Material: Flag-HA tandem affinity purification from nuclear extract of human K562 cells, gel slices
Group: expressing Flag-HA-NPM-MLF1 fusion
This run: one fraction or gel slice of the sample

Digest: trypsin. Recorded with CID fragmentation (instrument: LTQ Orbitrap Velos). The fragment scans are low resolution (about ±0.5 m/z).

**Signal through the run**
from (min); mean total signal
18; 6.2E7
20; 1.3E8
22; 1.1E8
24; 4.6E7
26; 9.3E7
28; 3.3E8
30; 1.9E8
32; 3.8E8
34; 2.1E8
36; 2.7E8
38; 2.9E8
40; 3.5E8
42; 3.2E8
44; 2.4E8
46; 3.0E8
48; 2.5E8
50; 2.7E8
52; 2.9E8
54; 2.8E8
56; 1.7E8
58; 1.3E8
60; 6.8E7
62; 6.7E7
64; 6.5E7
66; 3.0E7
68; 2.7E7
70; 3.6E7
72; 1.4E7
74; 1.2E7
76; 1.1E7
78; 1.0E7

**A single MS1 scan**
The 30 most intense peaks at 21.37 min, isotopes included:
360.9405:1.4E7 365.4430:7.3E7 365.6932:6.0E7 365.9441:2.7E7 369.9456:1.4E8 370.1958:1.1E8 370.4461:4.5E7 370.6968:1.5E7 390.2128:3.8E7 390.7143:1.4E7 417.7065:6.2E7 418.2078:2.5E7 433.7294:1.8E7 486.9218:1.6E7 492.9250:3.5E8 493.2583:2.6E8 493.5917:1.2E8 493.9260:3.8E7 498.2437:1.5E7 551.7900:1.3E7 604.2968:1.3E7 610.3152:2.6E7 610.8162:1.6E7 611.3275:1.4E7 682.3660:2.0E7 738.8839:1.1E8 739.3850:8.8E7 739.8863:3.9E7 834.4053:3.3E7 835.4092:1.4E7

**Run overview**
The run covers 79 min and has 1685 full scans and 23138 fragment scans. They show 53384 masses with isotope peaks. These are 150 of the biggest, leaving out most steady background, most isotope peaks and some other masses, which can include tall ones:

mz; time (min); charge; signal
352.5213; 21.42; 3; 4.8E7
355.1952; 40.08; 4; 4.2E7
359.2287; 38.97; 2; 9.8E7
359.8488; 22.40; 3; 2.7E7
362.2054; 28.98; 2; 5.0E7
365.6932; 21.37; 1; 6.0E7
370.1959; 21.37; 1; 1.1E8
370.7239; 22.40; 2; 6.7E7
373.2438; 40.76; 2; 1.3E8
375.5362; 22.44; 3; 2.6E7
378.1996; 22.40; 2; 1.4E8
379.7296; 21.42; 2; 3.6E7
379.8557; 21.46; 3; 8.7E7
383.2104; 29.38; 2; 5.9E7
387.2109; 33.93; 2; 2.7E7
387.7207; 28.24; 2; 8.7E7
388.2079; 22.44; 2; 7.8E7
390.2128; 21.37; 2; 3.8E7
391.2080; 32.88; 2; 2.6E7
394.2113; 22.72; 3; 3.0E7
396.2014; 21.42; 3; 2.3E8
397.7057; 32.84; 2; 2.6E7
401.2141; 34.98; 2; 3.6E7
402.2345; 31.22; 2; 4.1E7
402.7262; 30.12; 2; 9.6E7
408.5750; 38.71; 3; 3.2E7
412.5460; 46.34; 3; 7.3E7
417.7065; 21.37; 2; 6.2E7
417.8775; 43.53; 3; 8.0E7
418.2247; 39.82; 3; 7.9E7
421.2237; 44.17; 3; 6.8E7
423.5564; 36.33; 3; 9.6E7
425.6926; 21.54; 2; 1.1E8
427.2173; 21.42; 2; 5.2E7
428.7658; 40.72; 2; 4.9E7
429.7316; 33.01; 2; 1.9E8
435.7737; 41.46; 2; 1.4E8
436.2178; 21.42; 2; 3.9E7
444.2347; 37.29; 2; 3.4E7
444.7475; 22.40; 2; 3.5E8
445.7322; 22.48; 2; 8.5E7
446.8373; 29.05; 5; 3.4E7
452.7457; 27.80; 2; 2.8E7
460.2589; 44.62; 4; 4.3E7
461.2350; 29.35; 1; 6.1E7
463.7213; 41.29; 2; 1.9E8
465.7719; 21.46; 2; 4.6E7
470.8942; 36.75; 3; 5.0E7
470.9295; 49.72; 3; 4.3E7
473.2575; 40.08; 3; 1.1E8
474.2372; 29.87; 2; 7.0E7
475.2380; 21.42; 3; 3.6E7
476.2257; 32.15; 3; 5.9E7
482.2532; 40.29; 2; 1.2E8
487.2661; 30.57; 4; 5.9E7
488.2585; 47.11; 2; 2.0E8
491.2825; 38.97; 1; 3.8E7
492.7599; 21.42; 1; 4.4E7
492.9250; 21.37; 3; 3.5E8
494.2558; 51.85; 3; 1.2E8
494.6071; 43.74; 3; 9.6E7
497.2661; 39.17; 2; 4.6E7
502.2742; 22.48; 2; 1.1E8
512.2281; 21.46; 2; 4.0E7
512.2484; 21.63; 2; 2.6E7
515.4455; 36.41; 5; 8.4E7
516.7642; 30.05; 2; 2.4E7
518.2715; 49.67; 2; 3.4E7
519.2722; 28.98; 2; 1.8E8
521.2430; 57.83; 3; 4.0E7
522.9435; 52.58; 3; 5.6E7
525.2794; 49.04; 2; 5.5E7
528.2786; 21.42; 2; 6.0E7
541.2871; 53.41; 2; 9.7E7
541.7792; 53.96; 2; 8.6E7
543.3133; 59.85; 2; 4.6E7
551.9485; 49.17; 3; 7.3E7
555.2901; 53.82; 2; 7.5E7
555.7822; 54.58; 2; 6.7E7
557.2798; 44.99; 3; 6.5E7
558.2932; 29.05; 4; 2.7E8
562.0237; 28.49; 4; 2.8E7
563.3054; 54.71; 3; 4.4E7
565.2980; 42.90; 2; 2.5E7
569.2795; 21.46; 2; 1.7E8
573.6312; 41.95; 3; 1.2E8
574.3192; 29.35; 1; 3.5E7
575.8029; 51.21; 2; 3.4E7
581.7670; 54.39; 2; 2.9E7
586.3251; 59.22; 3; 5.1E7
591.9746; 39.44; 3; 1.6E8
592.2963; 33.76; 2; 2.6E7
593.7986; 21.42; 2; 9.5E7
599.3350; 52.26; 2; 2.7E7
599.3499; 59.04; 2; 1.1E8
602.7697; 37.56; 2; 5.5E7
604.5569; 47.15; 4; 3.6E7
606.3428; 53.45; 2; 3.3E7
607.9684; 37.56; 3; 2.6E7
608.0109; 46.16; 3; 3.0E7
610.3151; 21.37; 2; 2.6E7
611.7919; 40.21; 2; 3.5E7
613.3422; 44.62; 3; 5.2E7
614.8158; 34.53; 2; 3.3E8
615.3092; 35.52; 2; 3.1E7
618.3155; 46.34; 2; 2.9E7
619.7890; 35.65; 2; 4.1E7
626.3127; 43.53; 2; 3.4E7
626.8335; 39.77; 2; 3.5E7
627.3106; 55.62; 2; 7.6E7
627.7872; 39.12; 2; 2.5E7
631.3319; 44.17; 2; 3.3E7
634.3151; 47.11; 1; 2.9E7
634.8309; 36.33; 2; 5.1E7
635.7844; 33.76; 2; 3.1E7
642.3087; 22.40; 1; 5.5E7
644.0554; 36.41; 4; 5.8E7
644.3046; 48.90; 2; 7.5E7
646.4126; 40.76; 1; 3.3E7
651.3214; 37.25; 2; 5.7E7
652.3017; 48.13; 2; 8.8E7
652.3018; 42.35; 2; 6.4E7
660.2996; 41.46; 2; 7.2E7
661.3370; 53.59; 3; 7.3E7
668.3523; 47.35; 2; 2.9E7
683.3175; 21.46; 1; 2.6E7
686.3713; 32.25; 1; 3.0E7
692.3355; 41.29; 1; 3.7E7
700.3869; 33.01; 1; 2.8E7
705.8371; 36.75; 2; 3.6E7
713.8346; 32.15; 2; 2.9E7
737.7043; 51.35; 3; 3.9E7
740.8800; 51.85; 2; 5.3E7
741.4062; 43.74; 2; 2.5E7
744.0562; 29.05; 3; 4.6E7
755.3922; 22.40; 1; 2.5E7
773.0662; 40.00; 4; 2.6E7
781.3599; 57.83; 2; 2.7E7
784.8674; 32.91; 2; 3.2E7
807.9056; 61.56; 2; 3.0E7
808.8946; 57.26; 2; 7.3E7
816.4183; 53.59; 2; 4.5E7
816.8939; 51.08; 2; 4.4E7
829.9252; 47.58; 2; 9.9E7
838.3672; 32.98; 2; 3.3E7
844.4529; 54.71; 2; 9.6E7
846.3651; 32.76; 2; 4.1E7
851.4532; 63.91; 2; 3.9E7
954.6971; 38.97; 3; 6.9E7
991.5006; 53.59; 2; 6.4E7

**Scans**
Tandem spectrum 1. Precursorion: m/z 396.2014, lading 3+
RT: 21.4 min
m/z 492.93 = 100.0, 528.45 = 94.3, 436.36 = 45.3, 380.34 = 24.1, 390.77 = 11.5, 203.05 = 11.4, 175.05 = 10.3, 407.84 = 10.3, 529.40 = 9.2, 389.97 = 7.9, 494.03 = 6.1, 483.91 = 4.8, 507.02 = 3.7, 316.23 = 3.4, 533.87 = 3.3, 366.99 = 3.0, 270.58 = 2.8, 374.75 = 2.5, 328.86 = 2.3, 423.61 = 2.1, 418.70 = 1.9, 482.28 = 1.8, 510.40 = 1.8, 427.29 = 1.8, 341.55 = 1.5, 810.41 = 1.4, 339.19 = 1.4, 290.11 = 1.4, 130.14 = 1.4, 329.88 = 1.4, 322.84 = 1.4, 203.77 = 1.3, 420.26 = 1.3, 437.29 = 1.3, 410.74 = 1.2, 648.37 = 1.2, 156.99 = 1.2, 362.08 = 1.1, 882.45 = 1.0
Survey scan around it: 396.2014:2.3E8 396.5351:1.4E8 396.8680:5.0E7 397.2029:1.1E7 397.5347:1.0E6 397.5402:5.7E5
Match: MAIGHHIHDR
Probability correct: 99%
Close rivals: nothing close
Annotation: 270.58 = y4++, 407.84 = y6++, 436.36 = y7++, 492.93 = y8++, 328.86 = y8+++, 528.45 = y9++, 203.05 = b2+, 316.23 = b3+, 507.02 = b9++, 483.91 = y8-H2O++, 175.05 = y1+ or a2+

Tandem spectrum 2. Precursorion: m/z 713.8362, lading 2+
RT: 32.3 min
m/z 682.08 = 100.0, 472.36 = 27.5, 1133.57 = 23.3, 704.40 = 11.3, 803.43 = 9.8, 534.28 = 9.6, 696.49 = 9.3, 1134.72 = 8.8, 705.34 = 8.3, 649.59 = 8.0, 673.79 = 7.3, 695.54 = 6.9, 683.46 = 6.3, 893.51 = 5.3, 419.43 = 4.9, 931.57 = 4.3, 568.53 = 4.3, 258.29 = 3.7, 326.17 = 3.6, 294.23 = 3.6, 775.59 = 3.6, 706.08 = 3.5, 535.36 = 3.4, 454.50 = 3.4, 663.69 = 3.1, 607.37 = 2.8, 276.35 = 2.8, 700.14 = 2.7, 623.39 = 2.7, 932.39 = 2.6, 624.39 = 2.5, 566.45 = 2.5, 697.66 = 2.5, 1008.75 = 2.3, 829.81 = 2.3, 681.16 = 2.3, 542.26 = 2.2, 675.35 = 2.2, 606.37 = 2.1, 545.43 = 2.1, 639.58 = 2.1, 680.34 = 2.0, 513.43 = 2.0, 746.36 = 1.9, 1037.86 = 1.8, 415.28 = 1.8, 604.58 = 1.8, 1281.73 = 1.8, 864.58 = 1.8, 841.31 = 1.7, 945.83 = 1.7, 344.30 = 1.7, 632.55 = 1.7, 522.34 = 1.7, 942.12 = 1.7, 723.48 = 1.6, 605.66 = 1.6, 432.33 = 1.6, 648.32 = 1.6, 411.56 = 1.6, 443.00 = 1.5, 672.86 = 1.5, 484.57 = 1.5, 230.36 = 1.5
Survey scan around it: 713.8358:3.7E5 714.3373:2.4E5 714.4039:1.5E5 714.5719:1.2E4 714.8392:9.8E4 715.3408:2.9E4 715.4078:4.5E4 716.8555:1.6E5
Match: RFDDAVVQSDM(ox)K
Probability correct: 99%
Close rivals: nothing close
Annotation: 294.23 = y2+, 893.51 = y8+, 534.28 = b4+, 704.40 = b6+, 803.43 = b7+, 931.57 = b8+, 1133.57 = b10+, 606.37 = y5-H2O+, 607.37 = y5-NH3+, 535.36 = b4+ isotope, 932.39 = b8+ isotope, 1134.72 = b10+ isotope

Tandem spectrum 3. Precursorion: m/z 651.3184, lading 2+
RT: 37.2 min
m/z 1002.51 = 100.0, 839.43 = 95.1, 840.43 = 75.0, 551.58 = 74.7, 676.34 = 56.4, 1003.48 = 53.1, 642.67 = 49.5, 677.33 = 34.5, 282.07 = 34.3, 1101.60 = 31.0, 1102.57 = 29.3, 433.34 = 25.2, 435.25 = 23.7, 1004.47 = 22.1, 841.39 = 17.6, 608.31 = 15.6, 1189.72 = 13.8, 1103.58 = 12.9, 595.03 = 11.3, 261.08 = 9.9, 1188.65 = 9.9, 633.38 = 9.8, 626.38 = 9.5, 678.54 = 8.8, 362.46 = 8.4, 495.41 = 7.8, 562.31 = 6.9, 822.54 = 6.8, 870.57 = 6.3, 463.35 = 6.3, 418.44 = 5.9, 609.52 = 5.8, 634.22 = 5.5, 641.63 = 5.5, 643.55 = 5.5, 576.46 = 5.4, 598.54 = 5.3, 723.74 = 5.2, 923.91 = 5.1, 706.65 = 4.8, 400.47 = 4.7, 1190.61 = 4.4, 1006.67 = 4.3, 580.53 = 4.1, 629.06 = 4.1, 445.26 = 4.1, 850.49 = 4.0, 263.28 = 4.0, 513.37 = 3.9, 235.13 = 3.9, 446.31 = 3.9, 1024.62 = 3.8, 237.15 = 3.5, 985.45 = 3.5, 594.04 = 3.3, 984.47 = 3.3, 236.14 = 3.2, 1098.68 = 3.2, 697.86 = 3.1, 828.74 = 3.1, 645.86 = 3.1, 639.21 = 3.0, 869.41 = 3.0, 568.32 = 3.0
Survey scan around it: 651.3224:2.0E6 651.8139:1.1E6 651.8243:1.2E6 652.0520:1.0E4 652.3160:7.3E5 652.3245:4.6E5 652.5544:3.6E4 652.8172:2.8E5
Match: ISVYYNEATGGK
Probability correct: 99%
Close rivals: nothing close
Annotation: 261.08 = y3+, 362.46 = y4+, 433.34 = y5+, 562.31 = y6+, 282.07 = y6++, 676.34 = y7+, 839.43 = y8+, 1002.51 = y9+, 1101.60 = y10+, 551.58 = y10++, 1188.65 = y11+, 595.03 = y11++, 463.35 = b4+, 626.38 = b5+, 869.41 = b7+, 1098.68 = b10+, 984.47 = y9-H2O+, 985.45 = y9-NH3+, 445.26 = b4-H2O+, 608.31 = b5-H2O+, 435.25 = a4+, 642.67 = precursor-H2O++, 1003.48 = y9+ isotope

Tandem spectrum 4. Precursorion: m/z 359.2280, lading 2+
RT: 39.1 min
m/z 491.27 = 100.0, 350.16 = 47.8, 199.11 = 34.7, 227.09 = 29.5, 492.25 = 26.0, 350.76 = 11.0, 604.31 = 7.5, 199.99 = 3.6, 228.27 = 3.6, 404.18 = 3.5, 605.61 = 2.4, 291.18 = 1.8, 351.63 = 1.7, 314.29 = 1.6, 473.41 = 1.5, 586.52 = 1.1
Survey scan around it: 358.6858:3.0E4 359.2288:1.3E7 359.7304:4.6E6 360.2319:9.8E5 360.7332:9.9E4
Match: LLSISGK
Probability correct: 90%
Close rivals: nothing close
Annotation: 291.18 = y3+, 404.18 = y4+, 491.27 = y5+, 604.31 = y6+, 227.09 = b2+, 199.11 = a2+, 350.16 = precursor-H2O++, 492.25 = y5+ isotope

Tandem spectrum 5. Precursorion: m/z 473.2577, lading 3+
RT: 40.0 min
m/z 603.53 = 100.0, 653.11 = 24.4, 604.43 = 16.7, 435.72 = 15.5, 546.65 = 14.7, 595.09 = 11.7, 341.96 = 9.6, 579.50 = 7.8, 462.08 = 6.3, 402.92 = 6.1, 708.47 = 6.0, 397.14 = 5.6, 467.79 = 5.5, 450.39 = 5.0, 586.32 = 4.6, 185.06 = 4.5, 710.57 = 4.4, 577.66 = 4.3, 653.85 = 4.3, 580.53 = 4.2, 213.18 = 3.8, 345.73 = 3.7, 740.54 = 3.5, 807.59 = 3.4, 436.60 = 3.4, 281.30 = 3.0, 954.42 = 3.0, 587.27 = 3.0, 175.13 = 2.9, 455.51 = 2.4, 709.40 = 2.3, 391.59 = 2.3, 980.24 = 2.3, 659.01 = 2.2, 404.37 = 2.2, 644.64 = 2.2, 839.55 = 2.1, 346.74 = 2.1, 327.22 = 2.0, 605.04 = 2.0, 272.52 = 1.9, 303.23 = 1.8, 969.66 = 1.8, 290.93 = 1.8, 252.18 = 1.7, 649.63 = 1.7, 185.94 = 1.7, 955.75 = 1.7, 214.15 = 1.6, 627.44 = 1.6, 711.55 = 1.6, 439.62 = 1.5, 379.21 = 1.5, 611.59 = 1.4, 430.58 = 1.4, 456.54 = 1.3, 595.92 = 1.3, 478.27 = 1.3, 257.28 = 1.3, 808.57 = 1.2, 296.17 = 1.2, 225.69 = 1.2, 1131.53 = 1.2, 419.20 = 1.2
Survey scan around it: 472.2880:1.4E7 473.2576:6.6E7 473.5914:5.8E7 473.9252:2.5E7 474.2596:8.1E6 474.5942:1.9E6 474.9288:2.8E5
Match: LVNHFVEEFKR
Probability correct: 99%
Close rivals: nothing close
Annotation: 175.13 = y1+, 450.39 = y3+, 579.50 = y4+, 708.47 = y5+, 807.59 = y6+, 404.37 = y6++, 546.65 = y8++, 603.53 = y9++, 653.11 = y10++, 435.72 = y10+++, 213.18 = b2+, 327.22 = b3+, 710.57 = b6+, 839.55 = b7+, 595.09 = y9-NH3++, 709.40 = y5+ isotope, 711.55 = b6+ isotope, 808.57 = y6+ isotope

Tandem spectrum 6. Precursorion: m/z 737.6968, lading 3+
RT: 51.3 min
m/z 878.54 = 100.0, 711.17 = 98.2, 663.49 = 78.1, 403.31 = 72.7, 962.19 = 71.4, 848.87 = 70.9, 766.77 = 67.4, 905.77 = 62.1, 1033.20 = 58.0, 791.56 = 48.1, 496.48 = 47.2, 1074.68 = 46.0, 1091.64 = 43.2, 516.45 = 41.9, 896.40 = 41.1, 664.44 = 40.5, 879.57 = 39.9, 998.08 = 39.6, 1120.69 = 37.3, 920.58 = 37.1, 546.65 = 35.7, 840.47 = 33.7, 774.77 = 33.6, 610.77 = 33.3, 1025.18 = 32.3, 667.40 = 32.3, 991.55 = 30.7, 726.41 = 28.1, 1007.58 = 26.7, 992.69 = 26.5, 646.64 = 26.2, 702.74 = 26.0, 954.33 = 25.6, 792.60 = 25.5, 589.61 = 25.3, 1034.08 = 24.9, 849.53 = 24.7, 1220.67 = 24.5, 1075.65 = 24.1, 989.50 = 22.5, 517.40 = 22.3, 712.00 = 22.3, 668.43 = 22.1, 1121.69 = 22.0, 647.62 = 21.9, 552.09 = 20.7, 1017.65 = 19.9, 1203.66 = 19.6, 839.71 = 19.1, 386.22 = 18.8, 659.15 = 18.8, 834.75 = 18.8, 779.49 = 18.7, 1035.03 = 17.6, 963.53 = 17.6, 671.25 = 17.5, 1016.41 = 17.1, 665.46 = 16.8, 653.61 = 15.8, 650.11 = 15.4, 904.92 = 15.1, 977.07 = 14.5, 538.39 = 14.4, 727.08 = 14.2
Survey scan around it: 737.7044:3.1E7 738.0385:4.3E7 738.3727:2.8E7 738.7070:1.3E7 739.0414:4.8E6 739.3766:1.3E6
Match: LGEHNIDVLEGNEQFINAAK
Probability correct: 99%
Close rivals: nothing close
Annotation: 403.31 = y4+, 516.45 = y5+, 663.49 = y6+, 791.56 = y7+, 920.58 = y8+, 1091.64 = y10+, 546.65 = y10++, 1220.67 = y11+, 610.77 = y11++, 667.40 = y12++, 779.49 = b7+, 878.54 = b8+, 991.55 = b9+, 496.48 = b9++, 1120.69 = b10+, 589.61 = b11++, 646.64 = b12++, 711.17 = b13++, 848.87 = b15++, 904.92 = b16++, 962.19 = b17++, 1033.20 = b19++, 1203.66 = y11-NH3+, 552.09 = b10-H2O++, 839.71 = b15-H2O++, 774.77 = y14++ or b14++, 792.60 = y7+ isotope, 879.57 = b8+ isotope, 1121.69 = b10+ isotope

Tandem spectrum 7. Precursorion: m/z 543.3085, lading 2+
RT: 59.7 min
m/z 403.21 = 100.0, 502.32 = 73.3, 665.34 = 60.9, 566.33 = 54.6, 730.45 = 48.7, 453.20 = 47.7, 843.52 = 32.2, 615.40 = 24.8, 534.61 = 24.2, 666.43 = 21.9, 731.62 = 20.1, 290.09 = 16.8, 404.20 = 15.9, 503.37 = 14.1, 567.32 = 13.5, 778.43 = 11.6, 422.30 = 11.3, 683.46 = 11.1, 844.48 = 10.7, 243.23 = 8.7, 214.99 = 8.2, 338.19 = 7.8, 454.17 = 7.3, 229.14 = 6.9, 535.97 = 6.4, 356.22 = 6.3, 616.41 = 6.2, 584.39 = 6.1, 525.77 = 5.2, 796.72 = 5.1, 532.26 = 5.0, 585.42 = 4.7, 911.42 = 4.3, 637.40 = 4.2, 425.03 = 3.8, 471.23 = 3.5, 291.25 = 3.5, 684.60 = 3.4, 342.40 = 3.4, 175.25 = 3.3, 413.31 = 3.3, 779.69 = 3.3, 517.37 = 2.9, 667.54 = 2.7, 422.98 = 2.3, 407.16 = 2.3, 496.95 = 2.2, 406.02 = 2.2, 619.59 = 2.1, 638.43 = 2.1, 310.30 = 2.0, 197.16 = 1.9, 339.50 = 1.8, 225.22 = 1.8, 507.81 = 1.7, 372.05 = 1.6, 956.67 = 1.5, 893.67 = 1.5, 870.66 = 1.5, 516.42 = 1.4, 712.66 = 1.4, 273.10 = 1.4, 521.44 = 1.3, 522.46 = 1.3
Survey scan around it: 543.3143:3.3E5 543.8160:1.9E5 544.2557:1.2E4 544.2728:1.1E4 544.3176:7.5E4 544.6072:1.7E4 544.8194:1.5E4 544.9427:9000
Match: EIIDLVLDR
Probability correct: 99%
Close rivals: nothing close
Annotation: 175.25 = y1+, 290.09 = y2+, 403.21 = y3+, 502.32 = y4+, 615.40 = y5+, 730.45 = y6+, 843.52 = y7+, 422.30 = y7++, 243.23 = b2+, 356.22 = b3+, 471.23 = b4+, 584.39 = b5+, 683.46 = b6+, 911.42 = b8+, 338.19 = b3-H2O+, 453.20 = b4-H2O+, 566.33 = b5-H2O+, 665.34 = b6-H2O+, 778.43 = b7-H2O+, 534.61 = precursor-H2O++, 404.20 = y3+ isotope, 454.17 = b4-H2O+ isotope, 503.37 = y4+ isotope, 567.32 = b5-H2O+ isotope, 616.41 = y5+ isotope, 666.43 = b6-H2O+ isotope, 684.60 = b6+ isotope, 731.62 = y6+ isotope, 844.48 = y7+ isotope

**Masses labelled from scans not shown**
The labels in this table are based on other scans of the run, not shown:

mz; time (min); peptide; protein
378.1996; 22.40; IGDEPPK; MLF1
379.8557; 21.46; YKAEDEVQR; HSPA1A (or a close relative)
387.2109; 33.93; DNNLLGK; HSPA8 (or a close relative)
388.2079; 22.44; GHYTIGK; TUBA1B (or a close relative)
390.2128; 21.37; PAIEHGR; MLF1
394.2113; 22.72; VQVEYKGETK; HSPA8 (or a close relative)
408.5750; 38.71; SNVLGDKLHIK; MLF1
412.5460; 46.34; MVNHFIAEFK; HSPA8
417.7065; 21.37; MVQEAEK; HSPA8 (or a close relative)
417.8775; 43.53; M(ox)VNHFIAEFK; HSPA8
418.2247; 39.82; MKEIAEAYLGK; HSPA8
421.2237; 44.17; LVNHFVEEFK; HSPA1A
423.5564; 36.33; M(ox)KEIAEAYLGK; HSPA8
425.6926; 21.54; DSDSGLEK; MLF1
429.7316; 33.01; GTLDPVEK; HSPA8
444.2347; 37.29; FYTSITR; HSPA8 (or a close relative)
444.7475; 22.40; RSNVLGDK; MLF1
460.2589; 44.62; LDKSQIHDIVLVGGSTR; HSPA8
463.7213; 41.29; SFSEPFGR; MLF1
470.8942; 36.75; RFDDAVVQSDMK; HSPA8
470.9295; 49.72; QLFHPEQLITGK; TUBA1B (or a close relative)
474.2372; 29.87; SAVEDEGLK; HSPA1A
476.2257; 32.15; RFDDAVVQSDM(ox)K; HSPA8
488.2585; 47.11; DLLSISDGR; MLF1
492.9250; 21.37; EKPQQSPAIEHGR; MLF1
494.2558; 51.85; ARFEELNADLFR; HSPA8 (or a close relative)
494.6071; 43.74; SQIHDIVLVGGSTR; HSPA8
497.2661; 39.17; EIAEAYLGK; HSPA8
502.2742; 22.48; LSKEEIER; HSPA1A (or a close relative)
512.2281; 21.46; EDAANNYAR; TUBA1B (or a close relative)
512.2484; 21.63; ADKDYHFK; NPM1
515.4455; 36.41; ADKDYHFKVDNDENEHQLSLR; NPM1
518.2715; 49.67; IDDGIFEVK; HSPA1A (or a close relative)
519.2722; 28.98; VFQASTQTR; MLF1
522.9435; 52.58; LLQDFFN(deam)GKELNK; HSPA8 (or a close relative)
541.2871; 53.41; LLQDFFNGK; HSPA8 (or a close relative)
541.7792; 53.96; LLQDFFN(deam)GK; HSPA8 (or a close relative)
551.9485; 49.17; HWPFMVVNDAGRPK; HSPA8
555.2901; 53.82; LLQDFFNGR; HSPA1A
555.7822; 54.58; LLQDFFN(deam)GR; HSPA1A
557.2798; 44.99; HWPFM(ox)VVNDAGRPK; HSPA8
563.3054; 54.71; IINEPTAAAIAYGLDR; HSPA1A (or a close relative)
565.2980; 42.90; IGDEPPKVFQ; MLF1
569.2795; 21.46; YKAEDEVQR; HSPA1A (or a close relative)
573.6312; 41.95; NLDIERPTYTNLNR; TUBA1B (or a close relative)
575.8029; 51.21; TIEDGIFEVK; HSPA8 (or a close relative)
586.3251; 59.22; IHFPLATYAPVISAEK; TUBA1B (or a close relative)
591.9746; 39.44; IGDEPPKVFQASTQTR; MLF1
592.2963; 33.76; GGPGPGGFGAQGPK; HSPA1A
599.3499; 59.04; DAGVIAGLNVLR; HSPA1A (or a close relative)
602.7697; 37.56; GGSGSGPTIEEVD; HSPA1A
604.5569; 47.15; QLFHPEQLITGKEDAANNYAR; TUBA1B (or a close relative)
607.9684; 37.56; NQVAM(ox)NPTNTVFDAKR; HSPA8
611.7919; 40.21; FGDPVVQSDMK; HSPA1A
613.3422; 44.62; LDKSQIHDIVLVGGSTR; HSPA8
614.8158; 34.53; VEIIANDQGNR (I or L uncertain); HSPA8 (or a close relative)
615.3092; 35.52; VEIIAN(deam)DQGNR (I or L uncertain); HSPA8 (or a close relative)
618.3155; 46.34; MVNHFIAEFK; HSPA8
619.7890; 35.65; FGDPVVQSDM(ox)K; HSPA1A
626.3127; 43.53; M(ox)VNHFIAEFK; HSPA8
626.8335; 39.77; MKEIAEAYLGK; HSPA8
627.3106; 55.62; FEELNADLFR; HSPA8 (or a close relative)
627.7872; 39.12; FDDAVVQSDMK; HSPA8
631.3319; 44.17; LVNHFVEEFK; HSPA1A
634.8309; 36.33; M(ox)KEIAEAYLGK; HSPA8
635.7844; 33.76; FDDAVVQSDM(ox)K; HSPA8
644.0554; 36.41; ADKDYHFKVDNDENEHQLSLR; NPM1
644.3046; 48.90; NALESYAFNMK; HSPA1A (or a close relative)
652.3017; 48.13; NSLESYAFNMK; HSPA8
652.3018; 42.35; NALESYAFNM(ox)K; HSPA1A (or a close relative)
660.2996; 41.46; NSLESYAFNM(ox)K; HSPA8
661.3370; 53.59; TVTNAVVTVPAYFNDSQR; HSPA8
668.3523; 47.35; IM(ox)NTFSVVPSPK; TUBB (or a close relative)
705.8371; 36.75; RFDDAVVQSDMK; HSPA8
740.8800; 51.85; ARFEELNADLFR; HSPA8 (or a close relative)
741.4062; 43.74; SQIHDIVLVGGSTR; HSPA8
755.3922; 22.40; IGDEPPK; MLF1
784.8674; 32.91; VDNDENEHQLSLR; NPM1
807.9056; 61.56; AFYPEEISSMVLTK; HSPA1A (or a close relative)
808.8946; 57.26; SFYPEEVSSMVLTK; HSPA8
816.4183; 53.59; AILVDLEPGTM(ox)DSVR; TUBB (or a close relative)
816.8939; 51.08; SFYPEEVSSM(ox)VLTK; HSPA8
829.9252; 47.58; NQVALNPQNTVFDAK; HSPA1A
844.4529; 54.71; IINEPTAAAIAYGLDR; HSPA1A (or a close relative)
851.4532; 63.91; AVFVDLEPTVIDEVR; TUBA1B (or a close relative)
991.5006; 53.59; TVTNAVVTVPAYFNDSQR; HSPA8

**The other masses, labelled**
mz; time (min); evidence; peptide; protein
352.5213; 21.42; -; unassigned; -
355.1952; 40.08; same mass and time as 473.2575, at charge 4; LVNHFVEEFKR; HSPA1A
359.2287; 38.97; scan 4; LLSISGK; NPM1 (or a close relative)
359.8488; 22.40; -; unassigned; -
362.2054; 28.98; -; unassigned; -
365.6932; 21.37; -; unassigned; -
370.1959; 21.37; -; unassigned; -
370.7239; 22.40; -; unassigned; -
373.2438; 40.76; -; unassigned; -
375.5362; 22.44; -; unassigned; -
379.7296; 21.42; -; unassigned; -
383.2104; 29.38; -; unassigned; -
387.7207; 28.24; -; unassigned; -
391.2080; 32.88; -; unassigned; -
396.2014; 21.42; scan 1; MAIGHHIHDR; MLF1
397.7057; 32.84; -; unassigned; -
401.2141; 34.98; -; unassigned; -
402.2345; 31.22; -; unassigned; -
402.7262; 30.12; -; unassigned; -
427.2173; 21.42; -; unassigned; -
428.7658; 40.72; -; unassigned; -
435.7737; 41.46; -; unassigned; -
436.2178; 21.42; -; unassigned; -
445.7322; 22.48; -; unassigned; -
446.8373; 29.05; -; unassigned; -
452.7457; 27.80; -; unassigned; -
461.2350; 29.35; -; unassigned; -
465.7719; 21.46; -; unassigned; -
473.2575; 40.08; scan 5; LVNHFVEEFKR; HSPA1A
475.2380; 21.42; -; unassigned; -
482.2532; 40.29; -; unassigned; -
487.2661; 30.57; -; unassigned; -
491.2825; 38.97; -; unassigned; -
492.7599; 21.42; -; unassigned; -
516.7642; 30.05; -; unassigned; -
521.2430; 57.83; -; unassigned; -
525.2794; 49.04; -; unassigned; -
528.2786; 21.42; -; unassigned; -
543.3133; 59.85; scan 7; EIIDLVLDR; TUBA1B (or a close relative)
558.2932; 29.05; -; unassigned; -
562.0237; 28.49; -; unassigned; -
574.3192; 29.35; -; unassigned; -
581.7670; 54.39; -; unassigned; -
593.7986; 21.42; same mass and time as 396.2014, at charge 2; MAIGHHIHDR; MLF1
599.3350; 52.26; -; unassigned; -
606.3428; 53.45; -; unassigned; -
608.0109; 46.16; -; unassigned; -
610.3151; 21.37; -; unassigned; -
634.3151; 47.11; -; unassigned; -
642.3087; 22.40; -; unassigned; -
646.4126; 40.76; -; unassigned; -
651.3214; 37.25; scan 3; ISVYYNEATGGK; TUBB
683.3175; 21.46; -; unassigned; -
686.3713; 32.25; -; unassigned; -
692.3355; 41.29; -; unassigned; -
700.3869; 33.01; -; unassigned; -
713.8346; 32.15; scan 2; RFDDAVVQSDM(ox)K; HSPA8
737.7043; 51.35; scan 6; LGEHNIDVLEGNEQFINAAK; Trypsin (P00761) of Sus scrofa, a contaminant
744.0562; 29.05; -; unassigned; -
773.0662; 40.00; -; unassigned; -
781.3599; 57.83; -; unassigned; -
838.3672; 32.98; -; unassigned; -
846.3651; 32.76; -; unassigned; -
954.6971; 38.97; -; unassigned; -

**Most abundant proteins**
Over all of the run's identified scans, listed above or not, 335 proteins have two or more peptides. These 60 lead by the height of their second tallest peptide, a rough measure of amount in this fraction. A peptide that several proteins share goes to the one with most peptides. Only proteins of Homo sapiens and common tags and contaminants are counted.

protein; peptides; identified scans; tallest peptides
Myeloid leukemia factor 1 (MLF1, P58340); 61; 182; 3.5E8 3.5E8 2.3E8
Heat shock cognate 71 kDa protein (HSPA8, P11142); 152; 485; 3.3E8 3.2E8 2.6E8
Heat shock 70 kDa protein 1A (HSPA1A, P0DMV8); 95; 232; 1.9E8 1.7E8 1.3E8
Tubulin alpha-1B chain (TUBA1B, P68363) (or a close relative); 85; 181; 1.5E8 1.2E8 7.8E7
Nucleophosmin (NPM1, P06748); 35; 88; 2.9E8 9.8E7 8.4E7
Tubulin beta chain (TUBB, P07437); 71; 155; 5.7E7 4.5E7 3.2E7
Trypsin (P00761, Sus scrofa), a common contaminant; 14; 29; 1.2E8 4.2E7 3.9E7
Keratin, type II cytoskeletal 1 (KRT1, P04264), a common contaminant; 51; 90; 3.1E7 2.7E7 2.6E7
Keratin, type I cytoskeletal 9 (KRT9, P35527), a common contaminant; 40; 72; 2.2E7 2.0E7 1.0E7
Keratin, type I cytoskeletal 10 (KRT10, P13645), a common contaminant; 36; 56; 1.7E7 1.6E7 1.3E7
BAG family molecular chaperone regulator 5 (BAG5, Q9UL15); 30; 43; 1.2E7 1.2E7 5.2E6
Endoplasmic reticulum chaperone BiP (HSPA5, P11021); 40; 62; 9.6E6 9.3E6 8.8E6
Ribosomal biogenesis protein LAS1L (LAS1L, Q9Y4W2); 37; 49; 9.5E6 7.5E6 6.8E6
RNA exonuclease 5 (REXO5, Q96IC2); 33; 47; 9.0E6 6.9E6 6.4E6
Tubulin beta-4B chain (TUBB4B, P68371); 4; 7; 8.0E6 6.2E6 1.9E6
Keratin, type II cytoskeletal 2 epidermal (KRT2, P35908), a common contaminant; 29; 47; 7.7E6 5.6E6 5.4E6
Hypermethylated in cancer 2 protein (HIC2, Q96JB3); 15; 21; 8.8E6 5.3E6 5.1E6
Caveolae-associated protein 1 (CAVIN1, Q6NZI2); 18; 28; 6.0E6 5.1E6 3.2E6
Heterogeneous nuclear ribonucleoprotein F (HNRNPF, P52597); 10; 16; 6.0E6 5.0E6 4.6E6
Keratin, type I cytoskeletal 16 (KRT16, P08779), a common contaminant; 18; 19; 5.6E6 4.4E6 2.1E6
Elongation factor 1-alpha 1 (EEF1A1, P68104) (or a close relative); 12; 13; 9.0E6 4.4E6 3.7E6
Zinc finger and SCAN domain-containing protein 25 (ZSCAN25, Q6NSZ9); 12; 19; 7.8E6 4.3E6 4.2E6
Alpha-2-HS-glycoprotein (AHSG, P12763, Bos taurus), a common contaminant; 7; 10; 5.2E6 4.1E6 2.4E6
Heat shock protein HSP 90-beta (HSP90AB1, P08238); 30; 39; 5.3E6 3.8E6 3.3E6
Heterogeneous nuclear ribonucleoprotein H (HNRNPH1, P31943); 14; 22; 4.4E6 3.6E6 2.6E6
Albumin (ALB, P02769, Bos taurus), a common contaminant; 15; 16; 3.6E6 3.5E6 2.7E6
Zinc finger protein 24 (ZNF24, P17028); 11; 13; 3.6E6 3.4E6 2.7E6
Polynucleotide 5'-hydroxyl-kinase NOL9 (NOL9, Q5SY16); 22; 35; 5.1E6 3.2E6 3.1E6
Holliday junction recognition protein (HJURP, Q8NCD3); 15; 19; 4.2E6 3.2E6 2.6E6
Caveolae-associated protein 2 (CAVIN2, O95810); 13; 20; 3.5E6 3.0E6 2.5E6
Large ribosomal subunit protein uL4 (RPL4, P36578); 14; 16; 1.2E7 2.9E6 2.6E6
E3 ubiquitin-protein ligase ZFP91 (ZFP91, Q96JP5); 5; 7; 2.6E6 2.5E6 6.7E5
Keratin, type II cytoskeletal 5 (KRT5, P13647), a common contaminant; 20; 29; 2.6E6 2.4E6 2.1E6
Keratin, type II cytoskeletal 8 (KRT8, P05787); 18; 24; 2.6E6 2.4E6 2.2E6
Hemoglobin subunit alpha (HBA, P01966, Bos taurus), a common contaminant; 4; 5; 4.6E6 2.4E6 3.7E5
Nucleolus and neural progenitor protein (NEPRO, Q6NW34); 16; 20; 2.3E6 2.3E6 2.1E6
DnaJ homolog subfamily B member 6 (DNAJB6, O75190); 11; 19; 3.2E6 2.2E6 2.1E6
Transcriptional repressor protein YY1 (YY1, P25490); 10; 12; 2.4E6 2.0E6 1.7E6
Nucleolar complex protein 4 homolog (NOC4L, Q9BVI4); 25; 30; 2.6E6 1.8E6 1.7E6
Tubulin beta-6 chain (TUBB6, Q9BUF5); 9; 15; 2.1E6 1.8E6 1.1E6
Vimentin (VIM, P08670); 23; 30; 2.7E6 1.7E6 1.6E6
DNA-binding protein SATB2 (SATB2, Q9UPW6); 17; 21; 1.9E6 1.7E6 1.6E6
Zinc finger and BTB domain-containing protein 24 (ZBTB24, O43167); 11; 14; 2.9E6 1.6E6 1.2E6
PHD finger protein 6 (PHF6, Q8IWS0); 10; 11; 2.7E6 1.6E6 1.2E6
WD repeat-containing protein 18 (WDR18, Q9BV38); 12; 13; 1.6E6 1.5E6 1.2E6
Polycomb group RING finger protein 6 (PCGF6, Q9BYE7); 7; 10; 1.3E7 1.5E6 1.3E6
Heat shock protein HSP 90-alpha (HSP90AA1, P07900); 12; 14; 1.4E6 1.4E6 1.1E6
DNA-binding protein Ikaros (IKZF1, Q13422); 7; 27; 2.5E6 1.3E6 1.2E6
Keratin, type I cytoskeletal 18 (KRT18, P05783); 10; 13; 1.4E6 1.3E6 6.5E5
Keratin, type I cytoskeletal 14 (KRT14, P02533), a common contaminant; 9; 10; 4.1E6 1.3E6 1.2E6
YTH domain-containing family protein 2 (YTHDF2, Q9Y5A9); 7; 9; 1.4E6 1.3E6 8.2E5
Ubiquitin-ribosomal protein eL40 fusion protein (UBA52, P62987) (or a close relative); 3; 3; 1.7E6 1.3E6 6.6E5
Probable ATP-dependent RNA helicase DDX5 (DDX5, P17844); 16; 19; 2.3E6 1.2E6 9.1E5
RNA-binding protein 39 (RBM39, Q14498); 11; 15; 1.4E6 1.2E6 1.2E6
Tubulin alpha-1C chain (TUBA1C, Q9BQE3); 10; 13; 1.5E6 1.2E6 6.4E5
Keratin, type II cytoskeletal 6A (KRT6A, P02538), a common contaminant; 12; 12; 1.5E6 1.2E6 1.0E6
Heterogeneous nuclear ribonucleoprotein M (HNRNPM, P52272); 23; 36; 1.2E6 1.1E6 9.6E5
Sentrin-specific protease 5 (SENP5, Q96HI0); 15; 21; 1.8E6 1.0E6 9.0E5
U4/U6 small nuclear ribonucleoprotein Prp31 (PRPF31, Q8WWY3); 14; 18; 1.2E6 1.0E6 4.8E5
Zinc finger and BTB domain-containing protein 48 (ZBTB48, P10074); 7; 9; 1.0E6 9.8E5 5.3E5